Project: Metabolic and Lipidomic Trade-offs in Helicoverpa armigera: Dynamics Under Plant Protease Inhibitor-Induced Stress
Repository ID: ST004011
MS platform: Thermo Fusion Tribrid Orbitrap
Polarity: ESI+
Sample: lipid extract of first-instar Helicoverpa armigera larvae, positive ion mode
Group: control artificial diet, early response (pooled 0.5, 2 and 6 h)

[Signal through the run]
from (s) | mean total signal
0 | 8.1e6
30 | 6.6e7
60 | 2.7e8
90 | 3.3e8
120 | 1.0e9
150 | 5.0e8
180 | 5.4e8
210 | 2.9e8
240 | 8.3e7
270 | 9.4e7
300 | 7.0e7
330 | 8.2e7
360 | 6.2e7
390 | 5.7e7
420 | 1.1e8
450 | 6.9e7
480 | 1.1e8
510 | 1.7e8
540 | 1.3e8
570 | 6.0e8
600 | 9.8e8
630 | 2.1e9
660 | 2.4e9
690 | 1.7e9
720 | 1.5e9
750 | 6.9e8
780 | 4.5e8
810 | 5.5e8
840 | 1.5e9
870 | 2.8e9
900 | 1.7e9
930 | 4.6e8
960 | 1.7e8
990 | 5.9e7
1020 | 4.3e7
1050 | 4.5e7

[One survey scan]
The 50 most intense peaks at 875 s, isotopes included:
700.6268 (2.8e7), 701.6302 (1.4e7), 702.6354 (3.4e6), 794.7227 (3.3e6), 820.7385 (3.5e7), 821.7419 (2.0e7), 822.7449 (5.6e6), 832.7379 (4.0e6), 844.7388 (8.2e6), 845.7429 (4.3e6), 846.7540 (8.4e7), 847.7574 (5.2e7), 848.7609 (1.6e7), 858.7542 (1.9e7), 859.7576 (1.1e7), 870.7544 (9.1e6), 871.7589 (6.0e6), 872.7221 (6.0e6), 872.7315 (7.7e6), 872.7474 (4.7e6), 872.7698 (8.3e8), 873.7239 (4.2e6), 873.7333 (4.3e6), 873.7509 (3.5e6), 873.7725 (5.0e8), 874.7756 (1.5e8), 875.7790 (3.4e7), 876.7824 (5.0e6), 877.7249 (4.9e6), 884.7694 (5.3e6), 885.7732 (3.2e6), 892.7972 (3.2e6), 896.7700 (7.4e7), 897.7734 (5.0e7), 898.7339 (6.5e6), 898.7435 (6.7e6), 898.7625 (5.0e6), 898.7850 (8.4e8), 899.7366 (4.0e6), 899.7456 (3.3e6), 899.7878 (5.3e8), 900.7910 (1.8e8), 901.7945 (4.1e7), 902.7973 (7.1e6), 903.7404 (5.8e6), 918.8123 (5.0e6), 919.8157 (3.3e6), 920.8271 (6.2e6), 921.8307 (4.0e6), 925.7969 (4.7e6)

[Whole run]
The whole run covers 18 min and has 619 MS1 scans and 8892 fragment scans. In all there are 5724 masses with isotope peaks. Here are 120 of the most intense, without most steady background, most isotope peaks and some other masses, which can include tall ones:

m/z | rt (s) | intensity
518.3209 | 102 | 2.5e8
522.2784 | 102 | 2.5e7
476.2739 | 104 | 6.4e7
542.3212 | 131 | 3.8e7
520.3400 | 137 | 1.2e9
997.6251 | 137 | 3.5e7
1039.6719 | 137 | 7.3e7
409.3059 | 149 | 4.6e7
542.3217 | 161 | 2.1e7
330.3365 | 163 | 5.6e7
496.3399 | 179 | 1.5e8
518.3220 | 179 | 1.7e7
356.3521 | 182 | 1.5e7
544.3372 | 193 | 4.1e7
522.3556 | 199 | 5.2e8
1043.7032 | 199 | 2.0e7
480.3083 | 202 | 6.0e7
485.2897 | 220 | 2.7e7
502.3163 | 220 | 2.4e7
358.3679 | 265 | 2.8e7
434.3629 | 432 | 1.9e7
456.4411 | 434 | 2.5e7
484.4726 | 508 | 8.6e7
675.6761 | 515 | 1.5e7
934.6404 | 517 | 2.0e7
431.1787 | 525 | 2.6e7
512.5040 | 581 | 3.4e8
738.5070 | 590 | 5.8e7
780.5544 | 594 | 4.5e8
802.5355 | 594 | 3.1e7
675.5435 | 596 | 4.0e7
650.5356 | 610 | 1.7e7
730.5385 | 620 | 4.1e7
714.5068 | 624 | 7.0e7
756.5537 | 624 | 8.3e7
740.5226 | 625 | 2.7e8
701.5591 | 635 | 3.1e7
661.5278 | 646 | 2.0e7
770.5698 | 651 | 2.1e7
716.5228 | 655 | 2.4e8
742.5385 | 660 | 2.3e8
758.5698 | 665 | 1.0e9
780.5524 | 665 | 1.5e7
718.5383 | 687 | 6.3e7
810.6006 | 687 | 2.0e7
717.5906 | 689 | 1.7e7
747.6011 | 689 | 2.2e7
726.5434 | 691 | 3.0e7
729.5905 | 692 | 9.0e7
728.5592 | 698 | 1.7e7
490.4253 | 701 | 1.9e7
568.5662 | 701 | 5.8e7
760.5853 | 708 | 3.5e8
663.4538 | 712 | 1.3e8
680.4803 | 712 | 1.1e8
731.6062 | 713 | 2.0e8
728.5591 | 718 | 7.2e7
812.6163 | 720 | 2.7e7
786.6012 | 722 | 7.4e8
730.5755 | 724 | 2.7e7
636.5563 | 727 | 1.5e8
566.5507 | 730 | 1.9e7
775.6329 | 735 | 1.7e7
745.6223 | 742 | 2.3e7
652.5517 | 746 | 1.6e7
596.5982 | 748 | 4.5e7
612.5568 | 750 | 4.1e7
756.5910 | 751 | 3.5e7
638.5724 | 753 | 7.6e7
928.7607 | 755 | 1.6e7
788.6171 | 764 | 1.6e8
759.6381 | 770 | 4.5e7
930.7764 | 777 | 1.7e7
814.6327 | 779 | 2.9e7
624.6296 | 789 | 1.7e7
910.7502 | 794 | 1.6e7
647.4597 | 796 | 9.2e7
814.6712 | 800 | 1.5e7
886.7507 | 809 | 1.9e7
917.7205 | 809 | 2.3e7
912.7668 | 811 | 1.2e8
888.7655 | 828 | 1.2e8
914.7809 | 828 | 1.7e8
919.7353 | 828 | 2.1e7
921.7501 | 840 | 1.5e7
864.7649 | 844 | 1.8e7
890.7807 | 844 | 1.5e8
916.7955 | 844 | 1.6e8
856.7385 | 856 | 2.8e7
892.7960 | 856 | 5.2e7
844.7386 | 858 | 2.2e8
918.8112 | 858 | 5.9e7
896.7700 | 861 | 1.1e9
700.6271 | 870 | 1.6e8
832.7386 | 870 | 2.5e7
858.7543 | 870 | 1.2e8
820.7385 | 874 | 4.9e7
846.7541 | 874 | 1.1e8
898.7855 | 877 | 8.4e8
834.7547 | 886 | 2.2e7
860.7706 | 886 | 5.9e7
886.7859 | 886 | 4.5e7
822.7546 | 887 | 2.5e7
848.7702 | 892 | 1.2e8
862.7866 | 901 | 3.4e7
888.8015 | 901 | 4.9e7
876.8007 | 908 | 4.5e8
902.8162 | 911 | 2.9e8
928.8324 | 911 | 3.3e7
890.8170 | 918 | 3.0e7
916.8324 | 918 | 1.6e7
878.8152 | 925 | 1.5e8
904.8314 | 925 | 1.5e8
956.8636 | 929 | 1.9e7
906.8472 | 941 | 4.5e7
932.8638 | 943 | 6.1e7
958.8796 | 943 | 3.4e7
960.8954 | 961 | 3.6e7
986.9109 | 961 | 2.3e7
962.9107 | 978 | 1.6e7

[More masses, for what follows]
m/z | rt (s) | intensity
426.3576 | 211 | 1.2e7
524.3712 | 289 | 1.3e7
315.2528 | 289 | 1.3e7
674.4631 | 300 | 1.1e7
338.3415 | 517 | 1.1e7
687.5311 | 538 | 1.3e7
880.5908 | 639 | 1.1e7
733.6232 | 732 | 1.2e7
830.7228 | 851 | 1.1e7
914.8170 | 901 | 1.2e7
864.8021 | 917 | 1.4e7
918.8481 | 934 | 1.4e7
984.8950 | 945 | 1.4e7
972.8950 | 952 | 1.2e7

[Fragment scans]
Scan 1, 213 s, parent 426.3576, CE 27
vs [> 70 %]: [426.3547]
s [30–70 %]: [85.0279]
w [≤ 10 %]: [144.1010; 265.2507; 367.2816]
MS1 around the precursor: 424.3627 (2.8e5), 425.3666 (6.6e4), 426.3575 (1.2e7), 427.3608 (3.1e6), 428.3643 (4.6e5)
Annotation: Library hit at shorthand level: CAR 18:1 | C25H47NO4 | [M+H]+.
Peaks: 85.0279 C4H5O2+; 144.1010 C7H14NO2+; 265.2507 C18H33O+; 367.2816 C22H39O4+; 426.3547 C25H48NO4+ (precursor)

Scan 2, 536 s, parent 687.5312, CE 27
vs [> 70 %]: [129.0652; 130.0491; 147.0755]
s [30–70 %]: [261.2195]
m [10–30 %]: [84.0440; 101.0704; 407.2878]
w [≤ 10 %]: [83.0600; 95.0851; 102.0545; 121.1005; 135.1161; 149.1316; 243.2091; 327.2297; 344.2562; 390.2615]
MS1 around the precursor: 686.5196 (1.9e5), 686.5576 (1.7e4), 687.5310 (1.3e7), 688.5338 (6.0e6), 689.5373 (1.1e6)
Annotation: [M+H]+ of C41H70N2O6; a weak lead is CCCCCC=CCC=CCCCCCCCC(=O)OC(C)CCCC=CCC=CCCCCCCCC(=O)NC(CCC(N)=O)C(=O)O or something close to it.
Peaks: 83.0600 C4H7N2+; 84.0440 C4H6NO+; 95.0851 C7H11+; 101.0704 C4H9N2O+; 102.0545 C4H8NO2+; 121.1005 C9H13+; 129.0652 C5H9N2O2+; 130.0491 C5H8NO3+; 135.1161 C10H15+; 147.0755 C5H11N2O3+; 149.1316 C11H17+; 243.2091 C18H27+; 261.2195 C18H29O+; 327.2297 C22H31O2+; 344.2562 C22H34NO2+; 390.2615 C23H36NO4+; 407.2878 C23H39N2O4+
Chance of each structure for C41H70N2O6 [M+H]+: CCCCCC=CCC=CCCCCCCCC(=O)OC(C)CCCC=CCC=CCCCCCCCC(=O)NC(CCC(N)=O)C(=O)O, p=0.29; CCCCCC=CCC=CCCCCCCCC(=O)OC(C=CCC=CCCCCC)CCCCCCC(=O)NC(CCC(N)=O)C(=O)O (in silico), p=0.04; not listed, p=0.67

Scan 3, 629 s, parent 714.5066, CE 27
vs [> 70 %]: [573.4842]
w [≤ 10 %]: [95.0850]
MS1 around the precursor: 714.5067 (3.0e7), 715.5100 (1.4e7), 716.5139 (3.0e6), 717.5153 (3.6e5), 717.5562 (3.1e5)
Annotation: [M+H]+ of PE 34:3, C39H72NO8P (rule-based lipid annotation).
Peaks: 95.0850 C7H11+; 573.4842 C37H65O4+

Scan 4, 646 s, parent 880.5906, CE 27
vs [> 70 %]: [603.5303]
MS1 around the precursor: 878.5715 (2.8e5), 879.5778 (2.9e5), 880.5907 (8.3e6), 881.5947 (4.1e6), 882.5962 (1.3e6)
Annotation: phosphatidylinositol; PI 36:2; C45H83O13P; [M+NH4]+.
Peaks: 603.5303 C39H71O4+

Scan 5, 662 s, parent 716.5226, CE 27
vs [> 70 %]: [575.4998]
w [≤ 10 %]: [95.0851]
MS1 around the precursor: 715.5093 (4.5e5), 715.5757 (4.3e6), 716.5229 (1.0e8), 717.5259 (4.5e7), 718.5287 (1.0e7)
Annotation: Fragments are those of a phosphatidylethanolamine. Mass fits PE 34:2, C39H74NO8P, as [M+H]+. Only the total of carbons and double bonds is known.
Peaks: 95.0851 C7H11+; 575.4998 C37H67O4+

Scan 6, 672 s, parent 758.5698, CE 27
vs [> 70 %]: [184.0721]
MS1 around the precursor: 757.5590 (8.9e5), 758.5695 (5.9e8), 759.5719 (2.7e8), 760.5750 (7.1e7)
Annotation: Lipid PC 34:2 (C42H80NO8P, [M+H]+); chains and positions are not fixed.
Peaks: 184.0721 C5H15NO4P+

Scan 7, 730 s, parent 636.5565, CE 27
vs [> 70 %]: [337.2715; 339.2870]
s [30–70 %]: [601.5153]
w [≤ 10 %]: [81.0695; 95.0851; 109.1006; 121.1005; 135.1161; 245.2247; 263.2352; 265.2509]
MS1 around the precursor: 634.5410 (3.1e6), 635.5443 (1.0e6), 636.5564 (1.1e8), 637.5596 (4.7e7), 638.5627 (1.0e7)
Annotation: Level 3: DG 18:1_18:2 | C39H70O5 | [M+NH4]+. Chain lengths come from the fragments; sn-positions and double-bond positions are open.
Peaks: 81.0695 C6H9+; 95.0851 C7H11+; 109.1006 C8H13+; 121.1005 C9H13+; 135.1161 C10H15+; 245.2247 C18H29+; 263.2352 C18H31O+; 265.2509 C18H33O+; 337.2715 C21H37O3+; 339.2870 C21H39O3+; 601.5153 C39H69O4+

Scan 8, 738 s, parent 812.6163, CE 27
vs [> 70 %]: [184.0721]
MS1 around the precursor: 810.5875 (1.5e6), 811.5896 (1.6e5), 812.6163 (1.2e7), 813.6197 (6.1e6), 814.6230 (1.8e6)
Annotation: Lipid PC 38:3 (C46H86NO8P, [M+H]+); chains and positions are not fixed.
Peaks: 184.0721 C5H15NO4P+

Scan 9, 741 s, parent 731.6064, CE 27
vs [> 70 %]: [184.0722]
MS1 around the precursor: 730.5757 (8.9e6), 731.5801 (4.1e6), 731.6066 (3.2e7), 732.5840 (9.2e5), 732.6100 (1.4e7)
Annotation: sphingomyelin; SM 36:1;O2; C41H83N2O6P; [M+H]+.
Peaks: 184.0722 C5H15NO4P+

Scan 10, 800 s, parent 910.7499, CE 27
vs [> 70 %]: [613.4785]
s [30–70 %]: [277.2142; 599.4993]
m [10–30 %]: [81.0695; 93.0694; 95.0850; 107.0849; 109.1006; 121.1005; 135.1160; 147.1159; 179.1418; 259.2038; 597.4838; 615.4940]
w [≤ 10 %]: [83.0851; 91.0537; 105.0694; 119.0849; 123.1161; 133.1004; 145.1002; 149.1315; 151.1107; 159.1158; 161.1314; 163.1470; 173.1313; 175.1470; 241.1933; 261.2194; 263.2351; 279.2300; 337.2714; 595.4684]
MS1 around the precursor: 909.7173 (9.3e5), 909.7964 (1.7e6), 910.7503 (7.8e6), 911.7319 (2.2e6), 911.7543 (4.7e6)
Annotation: C57H96O7, [M+NH4]+: TG 54:7;O or an isomer (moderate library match).
Peaks: 107.0849 C8H11+; 109.1006 C8H13+; 119.0849 C9H11+; 121.1005 C9H13+; 123.1161 C9H15+; 133.1004 C10H13+; 135.1160 C10H15+; 145.1002 C11H13+; 147.1159 C11H15+; 149.1315 C11H17+; 159.1158 C12H15+; 161.1314 C12H17+; 163.1470 C12H19+; 173.1313 C13H17+; 175.1470 C13H19+; 259.2038 C18H27O+; 261.2194 C18H29O+; 263.2351 C18H31O+; 277.2142 C18H29O2+; 279.2300 C18H31O2+; 337.2714 C21H37O3+; 595.4684 C39H63O4+; 597.4838 C39H65O4+; 599.4993 C39H67O4+; 613.4785 C39H65O5+; 615.4940 C39H67O5+

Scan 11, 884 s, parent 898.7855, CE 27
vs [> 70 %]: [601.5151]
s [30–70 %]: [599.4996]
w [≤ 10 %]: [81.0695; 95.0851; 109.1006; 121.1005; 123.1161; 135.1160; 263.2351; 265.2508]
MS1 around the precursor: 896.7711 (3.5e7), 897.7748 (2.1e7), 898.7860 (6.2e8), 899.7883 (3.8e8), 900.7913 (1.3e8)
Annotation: Level 3: TG 54:5 | C57H100O6 | [M+NH4]+.
Peaks: 81.0695 C6H9+; 95.0851 C7H11+; 109.1006 C8H13+; 121.1005 C9H13+; 123.1161 C9H15+; 135.1160 C10H15+; 263.2351 C18H31O+; 265.2508 C18H33O+; 599.4996 C39H67O4+; 601.5151 C39H69O4+

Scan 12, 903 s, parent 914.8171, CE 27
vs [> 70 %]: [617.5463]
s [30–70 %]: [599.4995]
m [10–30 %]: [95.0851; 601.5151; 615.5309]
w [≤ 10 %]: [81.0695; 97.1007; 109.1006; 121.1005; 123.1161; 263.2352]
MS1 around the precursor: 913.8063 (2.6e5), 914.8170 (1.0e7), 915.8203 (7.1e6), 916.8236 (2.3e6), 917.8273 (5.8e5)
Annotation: Lipid: TG 55:4 (C58H104O6, [M+NH4]+).
Peaks: 81.0695 C6H9+; 95.0851 C7H11+; 97.1007 C7H13+; 109.1006 C8H13+; 121.1005 C9H13+; 123.1161 C9H15+; 263.2352 C18H31O+; 599.4995 C39H67O4+; 601.5151 C39H69O4+; 615.5309 C40H71O4+; 617.5463 C40H73O4+

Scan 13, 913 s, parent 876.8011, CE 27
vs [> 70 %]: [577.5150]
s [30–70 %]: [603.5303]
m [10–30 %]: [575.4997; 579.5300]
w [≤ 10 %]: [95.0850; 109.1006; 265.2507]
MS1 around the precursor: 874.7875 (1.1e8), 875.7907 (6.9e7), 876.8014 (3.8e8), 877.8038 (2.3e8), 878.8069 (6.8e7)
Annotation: triacylglycerol; TG 52:2; C55H102O6; [M+NH4]+.
Peaks: 95.0850 C7H11+; 109.1006 C8H13+; 265.2507 C18H33O+; 575.4997 C37H67O4+; 577.5150 C37H69O4+; 579.5300 C37H71O4+; 603.5303 C39H71O4+

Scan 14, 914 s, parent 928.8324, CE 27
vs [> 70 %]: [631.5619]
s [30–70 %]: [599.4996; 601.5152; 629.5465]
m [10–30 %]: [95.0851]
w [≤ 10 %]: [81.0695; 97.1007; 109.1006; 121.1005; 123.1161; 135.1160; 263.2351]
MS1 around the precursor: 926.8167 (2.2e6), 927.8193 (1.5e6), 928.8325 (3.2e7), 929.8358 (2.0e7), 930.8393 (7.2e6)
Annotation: triacylglycerol; TG 56:4; C59H106O6; [M+NH4]+.
Peaks: 81.0695 C6H9+; 95.0851 C7H11+; 97.1007 C7H13+; 109.1006 C8H13+; 121.1005 C9H13+; 123.1161 C9H15+; 135.1160 C10H15+; 263.2351 C18H31O+; 599.4996 C39H67O4+; 601.5152 C39H69O4+; 629.5465 C41H73O4+; 631.5619 C41H75O4+

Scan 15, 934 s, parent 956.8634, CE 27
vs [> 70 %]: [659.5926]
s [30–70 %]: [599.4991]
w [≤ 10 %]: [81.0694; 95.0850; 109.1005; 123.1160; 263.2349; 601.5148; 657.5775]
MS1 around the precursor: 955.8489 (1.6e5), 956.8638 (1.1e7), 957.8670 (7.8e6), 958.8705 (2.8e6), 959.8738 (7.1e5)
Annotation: Lipid: TG 58:4 (C61H110O6, [M+NH4]+).
Peaks: 81.0694 C6H9+; 95.0850 C7H11+; 109.1005 C8H13+; 123.1160 C9H15+; 263.2349 C18H31O+; 599.4991 C39H67O4+; 601.5148 C39H69O4+; 657.5775 C43H77O4+; 659.5926 C43H79O4+

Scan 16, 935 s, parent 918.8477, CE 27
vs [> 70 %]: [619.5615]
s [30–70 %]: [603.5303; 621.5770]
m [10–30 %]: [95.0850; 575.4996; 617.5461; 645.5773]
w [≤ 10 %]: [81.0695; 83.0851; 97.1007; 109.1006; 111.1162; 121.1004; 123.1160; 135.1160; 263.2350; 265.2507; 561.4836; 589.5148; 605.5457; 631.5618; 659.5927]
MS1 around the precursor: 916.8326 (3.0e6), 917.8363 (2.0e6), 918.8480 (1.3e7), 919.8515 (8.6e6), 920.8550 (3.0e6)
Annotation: Lipid: TG 55:2 (C58H108O6, [M+NH4]+).
Peaks: 81.0695 C6H9+; 83.0851 C6H11+; 95.0850 C7H11+; 97.1007 C7H13+; 109.1006 C8H13+; 111.1162 C8H15+; 121.1004 C9H13+; 123.1160 C9H15+; 135.1160 C10H15+; 263.2350 C18H31O+; 265.2507 C18H33O+; 561.4836 C36H65O4+; 575.4996 C37H67O4+; 589.5148 C38H69O4+; 603.5303 C39H71O4+; 605.5457 C39H73O4+; 617.5461 C40H73O4+; 619.5615 C40H75O4+; 621.5770 C40H77O4+; 631.5618 C41H75O4+; 645.5773 C42H77O4+; 659.5927 C43H79O4+

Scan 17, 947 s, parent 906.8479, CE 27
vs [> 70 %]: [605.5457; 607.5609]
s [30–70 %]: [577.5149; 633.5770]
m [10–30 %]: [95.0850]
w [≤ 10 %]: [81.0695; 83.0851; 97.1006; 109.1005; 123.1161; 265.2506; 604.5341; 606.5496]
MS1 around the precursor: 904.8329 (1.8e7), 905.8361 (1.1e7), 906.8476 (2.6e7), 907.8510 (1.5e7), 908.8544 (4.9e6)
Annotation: [M+NH4]+ of TG 54:1, C57H108O6 (rule-based lipid annotation).
Peaks: 81.0695 C6H9+; 83.0851 C6H11+; 95.0850 C7H11+; 97.1006 C7H13+; 109.1005 C8H13+; 123.1161 C9H15+; 265.2506 C18H33O+; 577.5149 C37H69O4+; 605.5457 C39H73O4+; 607.5609 C39H75O4+; 633.5770 C41H77O4+

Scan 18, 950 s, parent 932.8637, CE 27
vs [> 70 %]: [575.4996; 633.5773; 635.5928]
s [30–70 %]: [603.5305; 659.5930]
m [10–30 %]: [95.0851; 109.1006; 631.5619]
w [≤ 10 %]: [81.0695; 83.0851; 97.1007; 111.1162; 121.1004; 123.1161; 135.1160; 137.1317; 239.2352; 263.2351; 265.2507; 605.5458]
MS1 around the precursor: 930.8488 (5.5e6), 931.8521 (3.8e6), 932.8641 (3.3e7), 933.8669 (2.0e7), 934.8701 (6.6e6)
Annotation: [M+NH4]+ of TG 56:2, C59H110O6 (rule-based lipid annotation).
Peaks: 81.0695 C6H9+; 83.0851 C6H11+; 95.0851 C7H11+; 97.1007 C7H13+; 109.1006 C8H13+; 111.1162 C8H15+; 121.1004 C9H13+; 123.1161 C9H15+; 135.1160 C10H15+; 137.1317 C10H17+; 239.2352 C16H31O+; 263.2351 C18H31O+; 265.2507 C18H33O+; 575.4996 C37H67O4+; 603.5305 C39H71O4+; 605.5458 C39H73O4+; 631.5619 C41H75O4+; 633.5773 C41H77O4+; 635.5928 C41H79O4+; 659.5930 C43H79O4+

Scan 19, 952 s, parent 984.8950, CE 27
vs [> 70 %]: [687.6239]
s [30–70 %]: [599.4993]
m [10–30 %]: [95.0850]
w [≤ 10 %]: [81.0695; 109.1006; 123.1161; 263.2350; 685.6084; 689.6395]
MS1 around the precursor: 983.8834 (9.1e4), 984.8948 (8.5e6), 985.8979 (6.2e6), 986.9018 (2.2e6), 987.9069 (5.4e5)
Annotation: Level 3: TG 60:4 | C63H114O6 | [M+NH4]+. Sum composition; the individual chains are not resolved.
Peaks: 81.0695 C6H9+; 95.0850 C7H11+; 109.1006 C8H13+; 123.1161 C9H15+; 263.2350 C18H31O+; 599.4993 C39H67O4+; 685.6084 C45H81O4+; 687.6239 C45H83O4+; 689.6395 C45H85O4+

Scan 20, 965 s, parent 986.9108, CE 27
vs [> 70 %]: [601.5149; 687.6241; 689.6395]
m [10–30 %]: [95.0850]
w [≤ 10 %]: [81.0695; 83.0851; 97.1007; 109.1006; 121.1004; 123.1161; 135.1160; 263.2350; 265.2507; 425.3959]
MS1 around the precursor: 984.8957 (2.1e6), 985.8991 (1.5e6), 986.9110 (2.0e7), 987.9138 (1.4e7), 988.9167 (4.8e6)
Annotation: triacylglycerol; TG 60:3; C63H116O6; [M+NH4]+.
Peaks: 81.0695 C6H9+; 83.0851 C6H11+; 95.0850 C7H11+; 97.1007 C7H13+; 109.1006 C8H13+; 121.1004 C9H13+; 123.1161 C9H15+; 135.1160 C10H15+; 263.2350 C18H31O+; 265.2507 C18H33O+; 425.3959 C27H53O3+; 601.5149 C39H69O4+; 687.6241 C45H83O4+; 689.6395 C45H85O4+

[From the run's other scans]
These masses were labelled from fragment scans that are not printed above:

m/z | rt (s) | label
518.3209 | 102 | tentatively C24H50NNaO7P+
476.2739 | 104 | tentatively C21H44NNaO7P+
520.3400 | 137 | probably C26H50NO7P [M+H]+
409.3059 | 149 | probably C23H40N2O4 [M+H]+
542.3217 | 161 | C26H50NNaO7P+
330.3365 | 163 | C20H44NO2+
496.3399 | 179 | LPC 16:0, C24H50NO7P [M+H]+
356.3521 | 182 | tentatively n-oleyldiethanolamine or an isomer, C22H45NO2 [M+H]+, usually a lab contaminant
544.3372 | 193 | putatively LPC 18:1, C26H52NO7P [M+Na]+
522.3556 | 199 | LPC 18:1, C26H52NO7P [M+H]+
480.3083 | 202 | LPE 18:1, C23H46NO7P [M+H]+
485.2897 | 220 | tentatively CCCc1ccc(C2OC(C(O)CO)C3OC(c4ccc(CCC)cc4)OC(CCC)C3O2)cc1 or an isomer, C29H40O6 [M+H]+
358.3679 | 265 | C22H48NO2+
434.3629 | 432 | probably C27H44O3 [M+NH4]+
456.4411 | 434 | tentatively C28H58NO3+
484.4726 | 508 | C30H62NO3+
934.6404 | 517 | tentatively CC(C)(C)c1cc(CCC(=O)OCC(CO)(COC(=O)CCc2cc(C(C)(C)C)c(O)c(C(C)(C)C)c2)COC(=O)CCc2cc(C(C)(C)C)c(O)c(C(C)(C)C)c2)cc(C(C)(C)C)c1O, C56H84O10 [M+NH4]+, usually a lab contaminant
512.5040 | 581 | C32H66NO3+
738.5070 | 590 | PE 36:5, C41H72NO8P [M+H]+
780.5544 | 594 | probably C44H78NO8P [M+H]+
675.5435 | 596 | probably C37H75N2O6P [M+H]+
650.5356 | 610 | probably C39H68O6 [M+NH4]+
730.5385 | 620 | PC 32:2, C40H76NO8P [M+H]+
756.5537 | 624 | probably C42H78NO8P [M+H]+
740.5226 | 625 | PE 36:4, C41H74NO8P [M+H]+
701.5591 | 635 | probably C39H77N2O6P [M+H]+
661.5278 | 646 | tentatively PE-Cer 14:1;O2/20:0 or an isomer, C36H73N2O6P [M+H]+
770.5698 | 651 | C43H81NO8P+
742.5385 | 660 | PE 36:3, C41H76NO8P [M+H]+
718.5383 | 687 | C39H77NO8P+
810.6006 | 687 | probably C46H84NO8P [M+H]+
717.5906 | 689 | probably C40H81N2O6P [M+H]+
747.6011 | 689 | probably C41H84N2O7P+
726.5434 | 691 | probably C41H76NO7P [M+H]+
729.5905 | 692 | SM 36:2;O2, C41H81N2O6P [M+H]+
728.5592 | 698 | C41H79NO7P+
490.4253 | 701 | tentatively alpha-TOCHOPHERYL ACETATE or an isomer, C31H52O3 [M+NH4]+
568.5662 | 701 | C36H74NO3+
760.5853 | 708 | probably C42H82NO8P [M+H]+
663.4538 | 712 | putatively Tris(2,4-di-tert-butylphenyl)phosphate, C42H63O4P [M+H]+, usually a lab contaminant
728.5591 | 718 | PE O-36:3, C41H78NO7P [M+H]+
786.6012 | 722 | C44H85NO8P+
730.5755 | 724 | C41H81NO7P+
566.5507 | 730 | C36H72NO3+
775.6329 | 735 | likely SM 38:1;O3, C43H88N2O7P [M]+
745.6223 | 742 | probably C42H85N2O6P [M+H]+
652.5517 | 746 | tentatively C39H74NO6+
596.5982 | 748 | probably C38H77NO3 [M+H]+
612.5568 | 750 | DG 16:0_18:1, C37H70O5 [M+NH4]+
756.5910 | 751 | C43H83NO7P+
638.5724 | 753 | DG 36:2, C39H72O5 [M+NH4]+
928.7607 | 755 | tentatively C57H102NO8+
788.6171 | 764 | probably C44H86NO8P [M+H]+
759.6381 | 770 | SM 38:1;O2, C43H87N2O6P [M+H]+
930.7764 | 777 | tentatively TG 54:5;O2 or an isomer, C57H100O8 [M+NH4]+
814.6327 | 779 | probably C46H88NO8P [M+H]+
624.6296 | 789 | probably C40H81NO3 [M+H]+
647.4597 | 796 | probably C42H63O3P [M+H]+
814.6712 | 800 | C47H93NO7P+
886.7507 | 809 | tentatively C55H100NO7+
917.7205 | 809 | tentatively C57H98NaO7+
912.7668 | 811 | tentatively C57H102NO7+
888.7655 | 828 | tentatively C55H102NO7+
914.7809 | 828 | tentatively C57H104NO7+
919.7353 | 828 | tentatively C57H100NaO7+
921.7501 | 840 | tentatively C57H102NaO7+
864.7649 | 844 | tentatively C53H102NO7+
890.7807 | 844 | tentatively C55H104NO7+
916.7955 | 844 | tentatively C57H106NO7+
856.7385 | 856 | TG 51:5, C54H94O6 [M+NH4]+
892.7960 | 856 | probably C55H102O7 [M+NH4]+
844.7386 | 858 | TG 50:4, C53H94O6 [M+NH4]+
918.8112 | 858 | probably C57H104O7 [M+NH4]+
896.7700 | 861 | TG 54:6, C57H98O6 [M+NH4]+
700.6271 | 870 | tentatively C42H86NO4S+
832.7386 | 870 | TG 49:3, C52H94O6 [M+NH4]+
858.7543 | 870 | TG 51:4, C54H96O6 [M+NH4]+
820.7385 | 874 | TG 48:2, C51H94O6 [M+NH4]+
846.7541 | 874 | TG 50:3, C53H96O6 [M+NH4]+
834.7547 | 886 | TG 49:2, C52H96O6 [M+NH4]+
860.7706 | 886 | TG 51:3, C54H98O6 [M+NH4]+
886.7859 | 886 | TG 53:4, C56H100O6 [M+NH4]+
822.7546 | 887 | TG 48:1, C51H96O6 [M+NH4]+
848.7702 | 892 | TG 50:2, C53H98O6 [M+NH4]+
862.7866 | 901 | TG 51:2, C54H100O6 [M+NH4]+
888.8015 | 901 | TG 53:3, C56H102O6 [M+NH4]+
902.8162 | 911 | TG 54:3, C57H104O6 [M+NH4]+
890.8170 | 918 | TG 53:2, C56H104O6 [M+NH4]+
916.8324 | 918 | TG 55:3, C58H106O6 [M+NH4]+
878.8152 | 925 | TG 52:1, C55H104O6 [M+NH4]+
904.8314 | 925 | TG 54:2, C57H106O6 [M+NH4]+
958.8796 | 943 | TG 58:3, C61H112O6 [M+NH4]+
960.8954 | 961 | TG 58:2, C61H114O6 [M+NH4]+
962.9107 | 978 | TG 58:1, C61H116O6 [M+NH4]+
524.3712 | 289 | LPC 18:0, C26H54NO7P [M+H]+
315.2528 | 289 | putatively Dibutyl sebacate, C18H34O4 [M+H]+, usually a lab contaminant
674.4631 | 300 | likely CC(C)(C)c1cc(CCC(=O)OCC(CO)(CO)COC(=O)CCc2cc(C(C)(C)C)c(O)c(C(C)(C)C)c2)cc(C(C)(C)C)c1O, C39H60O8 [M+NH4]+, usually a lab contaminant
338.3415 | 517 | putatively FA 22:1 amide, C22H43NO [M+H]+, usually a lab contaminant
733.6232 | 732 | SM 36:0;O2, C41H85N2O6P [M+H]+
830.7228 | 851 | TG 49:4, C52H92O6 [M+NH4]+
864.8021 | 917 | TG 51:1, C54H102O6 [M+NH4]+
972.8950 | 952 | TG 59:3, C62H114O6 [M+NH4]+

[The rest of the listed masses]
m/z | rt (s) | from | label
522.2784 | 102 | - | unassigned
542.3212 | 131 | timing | probably [M+Na]+ of the molecule that gives 520.3400 (C26H50NO7P)
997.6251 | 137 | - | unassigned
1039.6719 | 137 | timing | probably [2M+H]+ of the molecule that gives 520.3400 (C26H50NO7P)
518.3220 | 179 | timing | probably [M+Na]+ of the molecule that gives 496.3399 (LPC 16:0)
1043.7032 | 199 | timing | probably [2M+H]+ of the molecule that gives 522.3556 (LPC 18:1)
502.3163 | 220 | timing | probably [M+NH4]+ of the molecule that gives 485.2897 (C29H40O6)
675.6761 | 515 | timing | probably [2M+H]+ of the molecule that gives 338.3415 (putatively FA 22:1 amide), usually a lab contaminant
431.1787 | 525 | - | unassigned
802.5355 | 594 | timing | probably [M+Na]+ of the molecule that gives 780.5544 (C44H78NO8P)
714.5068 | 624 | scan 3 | PE 34:3, C39H72NO8P [M+H]+
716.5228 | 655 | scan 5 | PE 34:2, C39H74NO8P [M+H]+
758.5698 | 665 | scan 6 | PC 34:2, C42H80NO8P [M+H]+
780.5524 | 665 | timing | probably [M+Na]+ of the molecule that gives 758.5698 (PC 34:2)
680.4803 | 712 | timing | probably [M+NH4]+ of the molecule that gives 663.4538 (putatively Tris(2,4-di-tert-butylphenyl)phosphate), usually a lab contaminant
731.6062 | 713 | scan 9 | SM 36:1;O2, C41H83N2O6P [M+H]+
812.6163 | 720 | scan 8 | PC 38:3, C46H86NO8P [M+H]+
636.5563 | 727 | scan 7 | DG 18:1_18:2, C39H70O5 [M+NH4]+
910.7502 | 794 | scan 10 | tentatively TG 54:7;O or an isomer, C57H96O7 [M+NH4]+
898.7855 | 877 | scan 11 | TG 54:5, C57H100O6 [M+NH4]+
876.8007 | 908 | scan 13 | TG 52:2, C55H102O6 [M+NH4]+
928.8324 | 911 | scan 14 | TG 56:4, C59H106O6 [M+NH4]+
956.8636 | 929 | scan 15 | TG 58:4, C61H110O6 [M+NH4]+
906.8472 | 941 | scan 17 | TG 54:1, C57H108O6 [M+NH4]+
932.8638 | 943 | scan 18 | TG 56:2, C59H110O6 [M+NH4]+
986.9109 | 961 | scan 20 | TG 60:3, C63H116O6 [M+NH4]+
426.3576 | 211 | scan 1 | putatively CAR 18:1, C25H47NO4 [M+H]+
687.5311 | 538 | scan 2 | tentatively CCCCCC=CCC=CCCCCCCCC(=O)OC(C)CCCC=CCC=CCCCCCCCC(=O)NC(CCC(N)=O)C(=O)O or an isomer, C41H70N2O6 [M+H]+
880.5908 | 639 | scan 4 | PI 36:2, C45H83O13P [M+NH4]+
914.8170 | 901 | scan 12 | TG 55:4, C58H104O6 [M+NH4]+
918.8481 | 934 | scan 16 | TG 55:2, C58H108O6 [M+NH4]+
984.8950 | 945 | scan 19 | TG 60:4, C63H114O6 [M+NH4]+

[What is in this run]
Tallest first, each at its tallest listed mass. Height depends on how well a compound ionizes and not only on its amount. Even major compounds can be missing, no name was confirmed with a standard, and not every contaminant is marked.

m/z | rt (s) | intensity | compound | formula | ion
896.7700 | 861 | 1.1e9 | TG 54:6 | C57H98O6 | [M+NH4]+
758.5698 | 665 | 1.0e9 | PC 34:2 | C42H80NO8P | [M+H]+
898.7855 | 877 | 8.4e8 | TG 54:5 | C57H100O6 | [M+NH4]+
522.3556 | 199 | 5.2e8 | LPC 18:1 | C26H52NO7P | [M+H]+
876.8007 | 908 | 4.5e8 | TG 52:2 | C55H102O6 | [M+NH4]+
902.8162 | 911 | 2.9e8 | TG 54:3 | C57H104O6 | [M+NH4]+
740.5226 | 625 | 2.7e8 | PE 36:4 | C41H74NO8P | [M+H]+
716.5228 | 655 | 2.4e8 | PE 34:2 | C39H74NO8P | [M+H]+
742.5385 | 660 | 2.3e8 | PE 36:3 | C41H76NO8P | [M+H]+
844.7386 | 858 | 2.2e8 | TG 50:4 | C53H94O6 | [M+NH4]+
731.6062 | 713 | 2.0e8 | SM 36:1;O2 | C41H83N2O6P | [M+H]+
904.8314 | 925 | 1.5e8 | TG 54:2 | C57H106O6 | [M+NH4]+
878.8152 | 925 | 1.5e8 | TG 52:1 | C55H104O6 | [M+NH4]+
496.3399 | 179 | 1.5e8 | LPC 16:0 | C24H50NO7P | [M+H]+
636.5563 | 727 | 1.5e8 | DG 18:1_18:2 | C39H70O5 | [M+NH4]+
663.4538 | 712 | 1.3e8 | putatively Tris(2,4-di-tert-butylphenyl)phosphate, usually a lab contaminant | C42H63O4P | [M+H]+
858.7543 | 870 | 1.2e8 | TG 51:4 | C54H96O6 | [M+NH4]+
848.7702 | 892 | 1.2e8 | TG 50:2 | C53H98O6 | [M+NH4]+
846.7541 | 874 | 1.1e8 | TG 50:3 | C53H96O6 | [M+NH4]+
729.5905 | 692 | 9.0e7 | SM 36:2;O2 | C41H81N2O6P | [M+H]+
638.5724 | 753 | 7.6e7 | DG 36:2 | C39H72O5 | [M+NH4]+
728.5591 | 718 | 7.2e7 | PE O-36:3 | C41H78NO7P | [M+H]+
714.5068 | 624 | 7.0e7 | PE 34:3 | C39H72NO8P | [M+H]+
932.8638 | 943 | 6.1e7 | TG 56:2 | C59H110O6 | [M+NH4]+
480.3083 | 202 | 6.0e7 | LPE 18:1 | C23H46NO7P | [M+H]+
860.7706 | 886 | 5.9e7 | TG 51:3 | C54H98O6 | [M+NH4]+
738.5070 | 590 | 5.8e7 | PE 36:5 | C41H72NO8P | [M+H]+
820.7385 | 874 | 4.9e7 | TG 48:2 | C51H94O6 | [M+NH4]+
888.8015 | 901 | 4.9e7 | TG 53:3 | C56H102O6 | [M+NH4]+
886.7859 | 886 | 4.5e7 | TG 53:4 | C56H100O6 | [M+NH4]+
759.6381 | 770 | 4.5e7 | SM 38:1;O2 | C43H87N2O6P | [M+H]+
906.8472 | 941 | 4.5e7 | TG 54:1 | C57H108O6 | [M+NH4]+
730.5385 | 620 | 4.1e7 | PC 32:2 | C40H76NO8P | [M+H]+
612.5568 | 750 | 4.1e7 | DG 16:0_18:1 | C37H70O5 | [M+NH4]+
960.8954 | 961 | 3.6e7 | TG 58:2 | C61H114O6 | [M+NH4]+
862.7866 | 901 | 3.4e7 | TG 51:2 | C54H100O6 | [M+NH4]+
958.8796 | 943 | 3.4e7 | TG 58:3 | C61H112O6 | [M+NH4]+
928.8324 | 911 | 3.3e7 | TG 56:4 | C59H106O6 | [M+NH4]+
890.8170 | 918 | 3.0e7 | TG 53:2 | C56H104O6 | [M+NH4]+
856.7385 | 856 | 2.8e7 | TG 51:5 | C54H94O6 | [M+NH4]+
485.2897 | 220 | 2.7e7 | tentatively CCCc1ccc(C2OC(C(O)CO)C3OC(c4ccc(CCC)cc4)OC(CCC)C3O2)cc1 or an isomer | C29H40O6 | [M+H]+
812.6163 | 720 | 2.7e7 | PC 38:3 | C46H86NO8P | [M+H]+
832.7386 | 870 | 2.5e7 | TG 49:3 | C52H94O6 | [M+NH4]+
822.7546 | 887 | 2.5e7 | TG 48:1 | C51H96O6 | [M+NH4]+
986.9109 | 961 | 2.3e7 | TG 60:3 | C63H116O6 | [M+NH4]+
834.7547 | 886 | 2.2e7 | TG 49:2 | C52H96O6 | [M+NH4]+
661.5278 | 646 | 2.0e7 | tentatively PE-Cer 14:1;O2/20:0 or an isomer | C36H73N2O6P | [M+H]+
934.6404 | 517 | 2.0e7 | tentatively CC(C)(C)c1cc(CCC(=O)OCC(CO)(COC(=O)CCc2cc(C(C)(C)C)c(O)c(C(C)(C)C)c2)COC(=O)CCc2cc(C(C)(C)C)c(O)c(C(C)(C)C)c2)cc(C(C)(C)C)c1O, usually a lab contaminant | C56H84O10 | [M+NH4]+
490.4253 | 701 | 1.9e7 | tentatively alpha-TOCHOPHERYL ACETATE or an isomer | C31H52O3 | [M+NH4]+
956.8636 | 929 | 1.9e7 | TG 58:4 | C61H110O6 | [M+NH4]+
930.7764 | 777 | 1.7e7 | tentatively TG 54:5;O2 or an isomer | C57H100O8 | [M+NH4]+
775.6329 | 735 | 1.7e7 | likely SM 38:1;O3 | C43H88N2O7P | [M]+
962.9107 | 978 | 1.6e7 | TG 58:1 | C61H116O6 | [M+NH4]+
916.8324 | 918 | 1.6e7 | TG 55:3 | C58H106O6 | [M+NH4]+
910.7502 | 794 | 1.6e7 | tentatively TG 54:7;O or an isomer | C57H96O7 | [M+NH4]+
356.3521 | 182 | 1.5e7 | tentatively n-oleyldiethanolamine or an isomer, usually a lab contaminant | C22H45NO2 | [M+H]+
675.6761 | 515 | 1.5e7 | putatively FA 22:1 amide, usually a lab contaminant | C22H43NO | probably [2M+H]+
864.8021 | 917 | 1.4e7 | TG 51:1 | C54H102O6 | [M+NH4]+
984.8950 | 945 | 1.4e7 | TG 60:4 | C63H114O6 | [M+NH4]+
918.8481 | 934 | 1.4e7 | TG 55:2 | C58H108O6 | [M+NH4]+
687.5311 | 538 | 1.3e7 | tentatively CCCCCC=CCC=CCCCCCCCC(=O)OC(C)CCCC=CCC=CCCCCCCCC(=O)NC(CCC(N)=O)C(=O)O or an isomer | C41H70N2O6 | [M+H]+
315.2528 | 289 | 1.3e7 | putatively Dibutyl sebacate, usually a lab contaminant | C18H34O4 | [M+H]+
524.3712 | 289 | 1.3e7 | LPC 18:0 | C26H54NO7P | [M+H]+
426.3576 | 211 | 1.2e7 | putatively CAR 18:1 | C25H47NO4 | [M+H]+
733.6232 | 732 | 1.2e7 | SM 36:0;O2 | C41H85N2O6P | [M+H]+
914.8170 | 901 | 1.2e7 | TG 55:4 | C58H104O6 | [M+NH4]+
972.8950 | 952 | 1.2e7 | TG 59:3 | C62H114O6 | [M+NH4]+
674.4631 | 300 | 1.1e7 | likely CC(C)(C)c1cc(CCC(=O)OCC(CO)(CO)COC(=O)CCc2cc(C(C)(C)C)c(O)c(C(C)(C)C)c2)cc(C(C)(C)C)c1O, usually a lab contaminant | C39H60O8 | [M+NH4]+
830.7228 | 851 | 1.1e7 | TG 49:4 | C52H92O6 | [M+NH4]+
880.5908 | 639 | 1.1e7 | PI 36:2 | C45H83O13P | [M+NH4]+